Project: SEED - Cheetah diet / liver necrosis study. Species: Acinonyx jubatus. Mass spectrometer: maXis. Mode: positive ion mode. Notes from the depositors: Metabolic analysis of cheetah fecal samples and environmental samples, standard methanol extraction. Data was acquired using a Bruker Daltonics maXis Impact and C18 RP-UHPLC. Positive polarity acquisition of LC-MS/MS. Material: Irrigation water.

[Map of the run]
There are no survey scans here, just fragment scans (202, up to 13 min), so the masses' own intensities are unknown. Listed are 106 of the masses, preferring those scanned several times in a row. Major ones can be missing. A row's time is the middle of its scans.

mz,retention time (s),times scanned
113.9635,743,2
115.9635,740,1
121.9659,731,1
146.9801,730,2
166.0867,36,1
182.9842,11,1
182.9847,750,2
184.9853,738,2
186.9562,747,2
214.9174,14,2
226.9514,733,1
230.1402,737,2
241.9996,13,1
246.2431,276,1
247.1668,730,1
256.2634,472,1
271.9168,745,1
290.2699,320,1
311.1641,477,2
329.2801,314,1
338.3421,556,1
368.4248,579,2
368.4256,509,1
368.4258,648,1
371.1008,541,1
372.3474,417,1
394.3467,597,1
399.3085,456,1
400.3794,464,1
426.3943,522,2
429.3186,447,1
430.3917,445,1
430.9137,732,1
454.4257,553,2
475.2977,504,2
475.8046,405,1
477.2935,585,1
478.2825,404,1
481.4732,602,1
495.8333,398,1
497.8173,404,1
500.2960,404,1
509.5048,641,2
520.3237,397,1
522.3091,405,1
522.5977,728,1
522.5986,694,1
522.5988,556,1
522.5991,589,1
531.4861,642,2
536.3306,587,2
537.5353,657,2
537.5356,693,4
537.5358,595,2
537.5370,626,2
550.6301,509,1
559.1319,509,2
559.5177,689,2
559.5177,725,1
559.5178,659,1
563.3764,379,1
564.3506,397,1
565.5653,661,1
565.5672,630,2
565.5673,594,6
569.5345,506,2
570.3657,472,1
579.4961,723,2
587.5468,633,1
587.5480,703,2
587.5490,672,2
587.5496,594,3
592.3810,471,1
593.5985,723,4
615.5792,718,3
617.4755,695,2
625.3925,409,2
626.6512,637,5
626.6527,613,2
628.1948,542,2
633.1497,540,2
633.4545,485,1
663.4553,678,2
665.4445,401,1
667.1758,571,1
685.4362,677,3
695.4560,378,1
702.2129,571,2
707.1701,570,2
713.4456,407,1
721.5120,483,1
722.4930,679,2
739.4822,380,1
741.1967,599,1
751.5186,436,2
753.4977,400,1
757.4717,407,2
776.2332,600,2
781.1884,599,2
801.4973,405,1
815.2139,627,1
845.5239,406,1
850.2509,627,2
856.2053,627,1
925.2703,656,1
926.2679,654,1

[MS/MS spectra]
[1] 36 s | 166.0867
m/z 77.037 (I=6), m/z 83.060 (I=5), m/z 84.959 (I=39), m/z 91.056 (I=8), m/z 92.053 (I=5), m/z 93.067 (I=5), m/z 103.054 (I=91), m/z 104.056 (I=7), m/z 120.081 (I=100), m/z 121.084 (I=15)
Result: Likely Phenylalanine, NC(Cc1ccccc1)C(=O)O or a close isomer (C9H11NO2, [M+H]+). Class: Carboxylic acids and derivatives.
Fragment ions:
103.054 C8H7+ loss of CH5NO2
120.081 C8H10N+ loss of CH2O2
Chance of each structure for C9H11NO2 [M+H]+:
Phenylalanine, NC(Cc1ccccc1)C(=O)O: 0.45
something else: 0.55

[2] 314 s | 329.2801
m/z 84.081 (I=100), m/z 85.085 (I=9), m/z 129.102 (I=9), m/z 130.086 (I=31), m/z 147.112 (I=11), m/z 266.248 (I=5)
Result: [M+H]+ of C18H36N2O3; a weak lead is Lauroyl Lysine, CCCCCCCCCCCC(=O)NCCCCC(N)C(=O)O or something close to it. Class: Carboxylic acids and derivatives.
Fragment ions:
84.081 C5H10N+
129.102 C6H13N2O+
130.086 C6H12NO2+
147.112 C6H15N2O2+
266.248 C17H32NO+ loss of CH5NO2

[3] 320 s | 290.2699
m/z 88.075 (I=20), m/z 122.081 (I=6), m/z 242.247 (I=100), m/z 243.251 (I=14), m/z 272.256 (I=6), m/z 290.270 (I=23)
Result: Ion C16H36NO3+, likely [M+H]+ of C16H35NO3; structure open. Class: Organonitrogen compounds.
Fragment ions:
88.075 C4H10NO+
122.081 C4H12NO3+
242.247 C15H32NO+ loss of CH4O2
290.270 C16H36NO3+ (precursor)
Chance of each structure for C16H35NO3 [M+H]+:
N,N-bis(2-hydroxyethyl)dodecan-1-amine oxide, CCCCCCCCCCCC[N+]([O-])(CCO)CCO: 0.46
something else: 0.54

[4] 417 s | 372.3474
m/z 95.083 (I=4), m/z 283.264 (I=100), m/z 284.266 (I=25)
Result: Likely 2-hexadecanoyloxyethyl-(2-hydroxyethyl)-dimethylazanium, CCCCCCCCCCCCCCCC(=O)OCC[N+](C)(C)CCO or a close isomer (C22H46NO3, [M]+).
Fragment ions:
283.264 C18H35O2+ loss of C4H11NO

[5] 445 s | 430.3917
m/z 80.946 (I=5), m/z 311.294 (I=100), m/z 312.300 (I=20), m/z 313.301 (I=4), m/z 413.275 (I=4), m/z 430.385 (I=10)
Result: [M]+ of C25H52NO4; a weak lead is bis(2-hydroxyethyl)-methyl-(2-octadecanoyloxyethyl)azanium, CCCCCCCCCCCCCCCCCC(=O)OCC[N+](C)(CCO)CCO or something close to it.
Fragment ions:
311.294 C20H39O2+
430.385 C25H52NO4+ (precursor)

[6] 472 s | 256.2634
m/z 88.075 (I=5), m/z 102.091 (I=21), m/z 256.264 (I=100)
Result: [M+H]+ of C16H33NO; a weak lead is Palmitamide, CCCCCCCCCCCCCCCC(N)=O or something close to it. This scan alone may not settle the call.
Fragment ions:
88.075 C4H10NO+
102.091 C5H12NO+
256.264 C16H34NO+ (precursor)
Chance of each structure for C16H33NO [M+H]+:
Palmitamide, CCCCCCCCCCCCCCCC(N)=O: 0.29
something else: 0.71

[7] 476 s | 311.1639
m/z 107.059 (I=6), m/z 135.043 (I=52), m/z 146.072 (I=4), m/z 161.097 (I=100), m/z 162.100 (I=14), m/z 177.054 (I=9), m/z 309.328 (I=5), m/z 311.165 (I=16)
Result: [M+H]+, C20H22O3, COc1ccc(C(=O)CC(=O)c2ccc(C(C)(C)C)cc2)cc1, Avobenzone [level 2]. Class: Linear 1,3-diarylpropanoids.
Fragment ions:
135.043 C8H7O2+ methylenedioxybenzyl or methoxybenzoyl
161.097 C11H13O+ (piece *C(=O)c1ccc(C(C)(C)C)cc1)
177.054 C10H9O3+ (piece *C(=O)CC(=O)c1ccc(OC)cc1)
311.165 C20H23O3+ (precursor)

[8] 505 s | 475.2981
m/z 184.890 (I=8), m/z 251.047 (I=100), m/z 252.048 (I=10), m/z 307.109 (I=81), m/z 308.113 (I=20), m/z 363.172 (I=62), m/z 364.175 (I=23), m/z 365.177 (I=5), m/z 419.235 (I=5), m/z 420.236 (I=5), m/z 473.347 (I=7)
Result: Ion C28H44O4P+, likely [M+H]+ of C28H43O4P; structure open.
Fragment ions:
251.047 C12H12O4P+
307.109 C16H20O4P+
363.172 C20H28O4P+
419.235 C24H36O4P+ loss of C4H8

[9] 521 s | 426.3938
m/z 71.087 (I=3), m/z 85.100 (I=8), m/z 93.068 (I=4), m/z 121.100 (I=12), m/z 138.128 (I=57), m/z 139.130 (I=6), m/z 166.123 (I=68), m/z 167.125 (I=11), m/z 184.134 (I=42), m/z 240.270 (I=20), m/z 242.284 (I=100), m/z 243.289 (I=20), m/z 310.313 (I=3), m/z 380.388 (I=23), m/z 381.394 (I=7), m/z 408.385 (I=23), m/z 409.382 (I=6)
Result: Ion C26H52NO3+, likely [M+H]+ of C26H51NO3; structure open.
Fragment ions:
121.100 C9H13+
138.128 C9H16N+
166.123 C10H16NO+
184.134 C10H18NO2+
240.270 C16H34N+
242.284 C16H36N+
380.388 C25H50NO+ loss of CH2O2
408.385 C26H50NO2+ loss of H2O
Chance of each structure for C26H51NO3 [M+H]+:
CCCCCCCCCCCCCCCCNC(=O)CCCCCCCCC(=O)O (in silico): 0.18
something else: 0.82

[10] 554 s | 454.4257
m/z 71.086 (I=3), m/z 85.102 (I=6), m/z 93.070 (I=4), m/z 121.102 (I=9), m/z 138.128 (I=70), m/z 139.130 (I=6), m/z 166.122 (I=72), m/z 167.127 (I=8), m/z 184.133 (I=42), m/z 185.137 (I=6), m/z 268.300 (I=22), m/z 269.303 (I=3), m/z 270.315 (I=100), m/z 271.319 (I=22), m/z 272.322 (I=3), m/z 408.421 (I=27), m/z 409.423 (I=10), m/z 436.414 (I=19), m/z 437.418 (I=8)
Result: [M+H]+ of C28H55NO3; a weak lead is 10-(octadecylamino)-10-oxodecanoic acid, CCCCCCCCCCCCCCCCCCNC(=O)CCCCCCCCC(=O)O or something close to it. Class: Fatty Acyls.
Fragment ions:
85.102 C6H13+
93.070 C7H9+
121.102 C9H13+
138.128 C9H16N+
166.122 C10H16NO+
184.133 C10H18NO2+
268.300 C18H38N+
270.315 C18H40N+
408.421 C27H54NO+ loss of CH2O2
436.414 C28H54NO2+ loss of H2O

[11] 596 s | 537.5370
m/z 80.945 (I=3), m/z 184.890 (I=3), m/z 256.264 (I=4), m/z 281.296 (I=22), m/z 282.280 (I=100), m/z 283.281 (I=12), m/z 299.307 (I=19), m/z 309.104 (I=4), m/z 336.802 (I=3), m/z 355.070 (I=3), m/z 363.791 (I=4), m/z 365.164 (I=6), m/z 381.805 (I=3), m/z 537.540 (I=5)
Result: Likely N-[2-(hexadecanoylamino)ethyl]hexadecanamide, CCCCCCCCCCCCCCCC(=O)NCCNC(=O)CCCCCCCCCCCCCCC or a close isomer (C34H68N2O2, [M+H]+). Class: Fatty Acyls.
Fragment ions:
256.264 C16H34NO+
281.296 C18H37N2+
282.280 C18H36NO+
299.307 C18H39N2O+
537.540 C34H69N2O2+ (precursor)

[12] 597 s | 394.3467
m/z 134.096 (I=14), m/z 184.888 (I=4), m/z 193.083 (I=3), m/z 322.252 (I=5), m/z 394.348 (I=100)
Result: Tentatively DODPA, CC(C)(C)CC(C)(C)c1ccc(Nc2ccc(C(C)(C)CC(C)(C)C)cc2)cc1 (C28H43N, [M+H]+). Class: Benzene and substituted derivatives.
Fragment ions:
134.096 C9H12N+
322.252 C23H32N+ loss of C5H12
394.348 C28H44N+ (precursor)
Chance of each structure for C28H43N [M+H]+:
DODPA, CC(C)(C)CC(C)(C)c1ccc(Nc2ccc(C(C)(C)CC(C)(C)C)cc2)cc1: 0.56
CCCCCC(C)(C)c1ccc(Nc2ccc(C(C)(C)CCCCC)cc2)cc1: 0.05
something else: 0.39

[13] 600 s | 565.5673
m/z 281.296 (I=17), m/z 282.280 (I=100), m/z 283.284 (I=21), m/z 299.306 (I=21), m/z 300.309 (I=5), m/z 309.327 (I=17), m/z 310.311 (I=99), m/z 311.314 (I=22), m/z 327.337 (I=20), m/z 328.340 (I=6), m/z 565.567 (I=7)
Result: Likely N-[2-(hexadecanoylamino)ethyl]octadecanamide, CCCCCCCCCCCCCCCCCC(=O)NCCNC(=O)CCCCCCCCCCCCCCC or a close isomer (C36H72N2O2, [M+H]+). Class: Fatty Acyls.
Fragment ions:
281.296 C18H37N2+
282.280 C18H36NO+
299.306 C18H39N2O+
309.327 C20H41N2+
310.311 C20H40NO+
327.337 C20H43N2O+
565.567 C36H73N2O2+ (precursor)

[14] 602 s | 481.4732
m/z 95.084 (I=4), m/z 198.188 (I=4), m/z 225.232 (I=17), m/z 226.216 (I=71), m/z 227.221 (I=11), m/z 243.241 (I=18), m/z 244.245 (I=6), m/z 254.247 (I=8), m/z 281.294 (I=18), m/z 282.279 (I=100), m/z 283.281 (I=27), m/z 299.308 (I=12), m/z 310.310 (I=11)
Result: Ion C30H61N2O2+, likely [M+H]+ of C30H60N2O2; structure open.
Fragment ions:
225.232 C14H29N2+
226.216 C14H28NO+
254.247 C16H32NO+
281.294 C18H37N2+
282.279 C18H36NO+
299.308 C18H39N2O+
310.310 C20H40NO+
Chance of each structure for C30H60N2O2 [M+H]+:
CCCCCCCCCCCCCCCC(=O)NCCNC(=O)CCCCCCCCCCC (in silico): 0.18
something else: 0.82

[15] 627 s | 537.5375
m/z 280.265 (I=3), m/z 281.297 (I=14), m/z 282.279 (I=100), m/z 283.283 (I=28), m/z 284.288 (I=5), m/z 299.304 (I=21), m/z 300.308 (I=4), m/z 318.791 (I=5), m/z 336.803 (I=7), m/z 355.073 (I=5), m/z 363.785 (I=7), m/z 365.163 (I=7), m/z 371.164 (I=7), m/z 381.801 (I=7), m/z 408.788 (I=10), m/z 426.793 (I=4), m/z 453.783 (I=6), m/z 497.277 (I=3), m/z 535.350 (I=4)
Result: [M+H]+ of C34H68N2O2; a weak lead is N-[2-(hexadecanoylamino)ethyl]hexadecanamide, CCCCCCCCCCCCCCCC(=O)NCCNC(=O)CCCCCCCCCCCCCCC or something close to it. Class: Fatty Acyls. This scan alone may not settle the call.
Fragment ions:
282.279 C18H36NO+
299.304 C18H39N2O+

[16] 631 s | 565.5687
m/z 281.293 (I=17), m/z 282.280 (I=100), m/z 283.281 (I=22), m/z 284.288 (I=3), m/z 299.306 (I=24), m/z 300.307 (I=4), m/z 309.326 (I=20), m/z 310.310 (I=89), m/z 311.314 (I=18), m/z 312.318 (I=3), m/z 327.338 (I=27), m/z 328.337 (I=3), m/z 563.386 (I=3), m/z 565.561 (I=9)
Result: Likely N-[2-(hexadecanoylamino)ethyl]octadecanamide, CCCCCCCCCCCCCCCCCC(=O)NCCNC(=O)CCCCCCCCCCCCCCC or a close isomer (C36H72N2O2, [M+H]+).
Fragment ions:
282.280 C18H36NO+
299.306 C18H39N2O+
309.326 C20H41N2+
310.310 C20H40NO+
327.338 C20H43N2O+
565.561 C36H73N2O2+ (precursor)

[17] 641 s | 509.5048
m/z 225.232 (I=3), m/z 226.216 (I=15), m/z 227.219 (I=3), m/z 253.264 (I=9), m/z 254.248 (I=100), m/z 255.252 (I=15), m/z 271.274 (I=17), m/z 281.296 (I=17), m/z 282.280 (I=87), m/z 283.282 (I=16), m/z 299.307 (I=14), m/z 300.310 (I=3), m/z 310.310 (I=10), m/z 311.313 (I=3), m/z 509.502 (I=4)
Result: [M+H]+ of C32H64N2O2; a weak lead is N-[2-(tetradecanoylamino)ethyl]hexadecanamide, CCCCCCCCCCCCCCCC(=O)NCCNC(=O)CCCCCCCCCCCCC or something close to it. Class: Fatty Acyls.
Fragment ions:
226.216 C14H28NO+
253.264 C16H33N2+
254.248 C16H32NO+
271.274 C16H35N2O+
281.296 C18H37N2+
282.280 C18H36NO+
299.307 C18H39N2O+
310.310 C20H40NO+
509.502 C32H65N2O2+ (precursor)

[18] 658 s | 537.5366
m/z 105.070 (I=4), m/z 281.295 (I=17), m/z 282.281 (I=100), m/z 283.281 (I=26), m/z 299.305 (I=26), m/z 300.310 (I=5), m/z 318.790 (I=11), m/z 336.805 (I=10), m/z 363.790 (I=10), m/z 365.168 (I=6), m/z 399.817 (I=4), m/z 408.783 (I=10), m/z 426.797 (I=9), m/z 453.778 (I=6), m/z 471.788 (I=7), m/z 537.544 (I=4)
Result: [M+H]+ of C34H68N2O2; a weak lead is N-[2-(hexadecanoylamino)ethyl]hexadecanamide, CCCCCCCCCCCCCCCC(=O)NCCNC(=O)CCCCCCCCCCCCCCC or something close to it. Class: Fatty Acyls. This scan alone may not settle the call.
Fragment ions:
281.295 C18H37N2+
282.281 C18H36NO+
299.305 C18H39N2O+

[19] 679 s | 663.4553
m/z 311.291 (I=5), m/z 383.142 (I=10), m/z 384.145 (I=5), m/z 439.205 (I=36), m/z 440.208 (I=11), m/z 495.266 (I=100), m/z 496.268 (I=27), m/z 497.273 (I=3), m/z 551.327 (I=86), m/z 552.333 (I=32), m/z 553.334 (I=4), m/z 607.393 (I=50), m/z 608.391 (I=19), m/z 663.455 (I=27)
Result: Level 2: Tris(2,4-di-tert-butylphenyl)phosphate | C42H63O4P | [M+H]+ | CC(C)(C)c1ccc(OP(=O)(Oc2ccc(C(C)(C)C)cc2C(C)(C)C)Oc2ccc(C(C)(C)C)cc2C(C)(C)C)c(C(C)(C)C)c1.
Fragment ions:
383.142 C22H24O4P+
439.205 C26H32O4P+
495.266 C30H40O4P+
551.327 C34H48O4P+
607.393 C38H56O4P+ loss of C4H8
663.455 C42H64O4P+ (precursor)

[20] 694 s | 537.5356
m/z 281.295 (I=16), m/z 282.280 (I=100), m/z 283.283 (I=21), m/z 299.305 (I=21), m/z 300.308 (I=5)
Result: [M+H]+ of C34H68N2O2; a weak lead is N-[2-(hexadecanoylamino)ethyl]hexadecanamide, CCCCCCCCCCCCCCCC(=O)NCCNC(=O)CCCCCCCCCCCCCCC or something close to it. Class: Fatty Acyls.
Fragment ions:
281.295 C18H37N2+
282.280 C18H36NO+
299.305 C18H39N2O+

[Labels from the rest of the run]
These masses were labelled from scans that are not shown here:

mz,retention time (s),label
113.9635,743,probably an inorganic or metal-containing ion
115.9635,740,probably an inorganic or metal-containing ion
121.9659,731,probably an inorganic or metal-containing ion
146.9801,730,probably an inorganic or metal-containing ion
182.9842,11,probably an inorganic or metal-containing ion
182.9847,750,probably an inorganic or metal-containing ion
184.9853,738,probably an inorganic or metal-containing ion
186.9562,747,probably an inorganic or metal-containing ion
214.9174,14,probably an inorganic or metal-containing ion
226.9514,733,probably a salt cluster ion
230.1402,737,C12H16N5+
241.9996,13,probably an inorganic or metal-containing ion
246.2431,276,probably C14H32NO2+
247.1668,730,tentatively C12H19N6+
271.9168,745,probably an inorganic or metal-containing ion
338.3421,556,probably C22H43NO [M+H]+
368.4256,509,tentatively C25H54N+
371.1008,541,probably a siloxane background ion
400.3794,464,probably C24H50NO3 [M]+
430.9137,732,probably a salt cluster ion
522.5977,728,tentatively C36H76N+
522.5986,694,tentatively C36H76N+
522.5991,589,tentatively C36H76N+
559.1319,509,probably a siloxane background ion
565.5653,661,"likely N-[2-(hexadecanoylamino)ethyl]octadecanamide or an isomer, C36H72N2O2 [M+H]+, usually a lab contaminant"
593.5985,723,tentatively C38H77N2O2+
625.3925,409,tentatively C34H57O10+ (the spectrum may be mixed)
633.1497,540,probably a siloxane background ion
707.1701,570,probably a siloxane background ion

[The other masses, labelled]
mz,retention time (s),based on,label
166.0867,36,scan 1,"likely Phenylalanine or an isomer, C9H11NO2 [M+H]+"
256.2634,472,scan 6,"tentatively Palmitamide or an isomer, C16H33NO [M+H]+, usually a lab contaminant"
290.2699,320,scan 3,probably C16H35NO3 [M+H]+
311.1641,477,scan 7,"putatively Avobenzone, C20H22O3 [M+H]+"
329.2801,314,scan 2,"tentatively Lauroyl Lysine or an isomer, C18H36N2O3 [M+H]+"
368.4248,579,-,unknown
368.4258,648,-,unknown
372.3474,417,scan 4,"likely 2-hexadecanoyloxyethyl-(2-hydroxyethyl)-dimethylazanium or an isomer, C22H46NO3 [M]+"
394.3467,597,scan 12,"tentatively DODPA, C28H43N [M+H]+, usually a lab contaminant"
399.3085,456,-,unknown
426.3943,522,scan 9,probably C26H51NO3 [M+H]+
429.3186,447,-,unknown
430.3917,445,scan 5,"tentatively bis(2-hydroxyethyl)-methyl-(2-octadecanoyloxyethyl)azanium or an isomer, C25H52NO4 [M]+, usually a lab contaminant"
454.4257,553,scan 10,"tentatively 10-(octadecylamino)-10-oxodecanoic acid or an isomer, C28H55NO3 [M+H]+, usually a lab contaminant"
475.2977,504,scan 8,probably C28H43O4P [M+H]+
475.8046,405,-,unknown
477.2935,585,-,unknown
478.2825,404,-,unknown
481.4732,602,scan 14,probably C30H60N2O2 [M+H]+
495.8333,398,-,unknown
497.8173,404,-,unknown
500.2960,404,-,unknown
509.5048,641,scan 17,"tentatively N-[2-(tetradecanoylamino)ethyl]hexadecanamide or an isomer, C32H64N2O2 [M+H]+, usually a lab contaminant"
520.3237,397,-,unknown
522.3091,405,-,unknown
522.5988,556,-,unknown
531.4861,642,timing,"probably [M+Na]+ of the molecule that gives 509.5048 (C32H64N2O2), usually a lab contaminant"
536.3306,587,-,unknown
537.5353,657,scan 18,"tentatively N-[2-(hexadecanoylamino)ethyl]hexadecanamide or an isomer, C34H68N2O2 [M+H]+, usually a lab contaminant"
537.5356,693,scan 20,"tentatively N-[2-(hexadecanoylamino)ethyl]hexadecanamide or an isomer, C34H68N2O2 [M+H]+, usually a lab contaminant"
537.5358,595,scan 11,"likely N-[2-(hexadecanoylamino)ethyl]hexadecanamide or an isomer, C34H68N2O2 [M+H]+, usually a lab contaminant"
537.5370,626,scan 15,"tentatively N-[2-(hexadecanoylamino)ethyl]hexadecanamide or an isomer, C34H68N2O2 [M+H]+, usually a lab contaminant"
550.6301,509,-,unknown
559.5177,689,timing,"probably [M+Na]+ of the molecule that gives 537.5356 (tentatively N-[2-(hexadecanoylamino)ethyl]hexadecanamide or an isomer), usually a lab contaminant"
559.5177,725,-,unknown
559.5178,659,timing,"probably [M+Na]+ of the molecule that gives 537.5353 (tentatively N-[2-(hexadecanoylamino)ethyl]hexadecanamide or an isomer), usually a lab contaminant"
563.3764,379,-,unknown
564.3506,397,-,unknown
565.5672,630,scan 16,"likely N-[2-(hexadecanoylamino)ethyl]octadecanamide or an isomer, C36H72N2O2 [M+H]+, usually a lab contaminant"
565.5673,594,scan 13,"likely N-[2-(hexadecanoylamino)ethyl]octadecanamide or an isomer, C36H72N2O2 [M+H]+, usually a lab contaminant"
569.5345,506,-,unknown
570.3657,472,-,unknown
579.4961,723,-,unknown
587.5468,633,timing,"probably [M+Na]+ of the molecule that gives 565.5672 (likely N-[2-(hexadecanoylamino)ethyl]octadecanamide or an isomer), usually a lab contaminant"
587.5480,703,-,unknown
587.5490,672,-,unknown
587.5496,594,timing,"probably [M+Na]+ of the molecule that gives 565.5673 (likely N-[2-(hexadecanoylamino)ethyl]octadecanamide or an isomer), usually a lab contaminant"
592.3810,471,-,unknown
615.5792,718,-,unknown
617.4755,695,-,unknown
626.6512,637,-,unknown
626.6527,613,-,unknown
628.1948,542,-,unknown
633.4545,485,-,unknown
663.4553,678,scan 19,"putatively Tris(2,4-di-tert-butylphenyl)phosphate, C42H63O4P [M+H]+, usually a lab contaminant"
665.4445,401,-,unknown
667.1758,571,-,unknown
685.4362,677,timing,"probably [M+Na]+ of the molecule that gives 663.4553 (putatively Tris(2,4-di-tert-butylphenyl)phosphate), usually a lab contaminant"
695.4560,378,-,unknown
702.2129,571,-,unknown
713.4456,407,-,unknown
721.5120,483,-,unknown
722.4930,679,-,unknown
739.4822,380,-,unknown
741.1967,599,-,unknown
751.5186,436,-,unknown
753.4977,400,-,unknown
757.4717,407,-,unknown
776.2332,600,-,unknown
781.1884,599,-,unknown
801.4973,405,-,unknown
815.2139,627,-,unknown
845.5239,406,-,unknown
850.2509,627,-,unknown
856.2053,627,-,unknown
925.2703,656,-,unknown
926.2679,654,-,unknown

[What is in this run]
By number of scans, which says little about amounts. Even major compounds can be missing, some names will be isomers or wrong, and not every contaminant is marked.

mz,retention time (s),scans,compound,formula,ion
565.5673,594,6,"likely N-[2-(hexadecanoylamino)ethyl]octadecanamide or an isomer, usually a lab contaminant",C36H72N2O2,[M+H]+
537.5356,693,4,"tentatively N-[2-(hexadecanoylamino)ethyl]hexadecanamide or an isomer, usually a lab contaminant",C34H68N2O2,[M+H]+
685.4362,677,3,"putatively Tris(2,4-di-tert-butylphenyl)phosphate, usually a lab contaminant",C42H63O4P,probably [M+Na]+
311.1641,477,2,putatively Avobenzone,C20H22O3,[M+H]+
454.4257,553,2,"tentatively 10-(octadecylamino)-10-oxodecanoic acid or an isomer, usually a lab contaminant",C28H55NO3,[M+H]+
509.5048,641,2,"tentatively N-[2-(tetradecanoylamino)ethyl]hexadecanamide or an isomer, usually a lab contaminant",C32H64N2O2,[M+H]+
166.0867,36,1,likely Phenylalanine or an isomer,C9H11NO2,[M+H]+
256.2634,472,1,"tentatively Palmitamide or an isomer, usually a lab contaminant",C16H33NO,[M+H]+
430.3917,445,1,"tentatively bis(2-hydroxyethyl)-methyl-(2-octadecanoyloxyethyl)azanium or an isomer, usually a lab contaminant",C25H52NO4,[M]+
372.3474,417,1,likely 2-hexadecanoyloxyethyl-(2-hydroxyethyl)-dimethylazanium or an isomer,C22H46NO3,[M]+
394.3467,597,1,"tentatively DODPA, usually a lab contaminant",C28H43N,[M+H]+
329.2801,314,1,tentatively Lauroyl Lysine or an isomer,C18H36N2O3,[M+H]+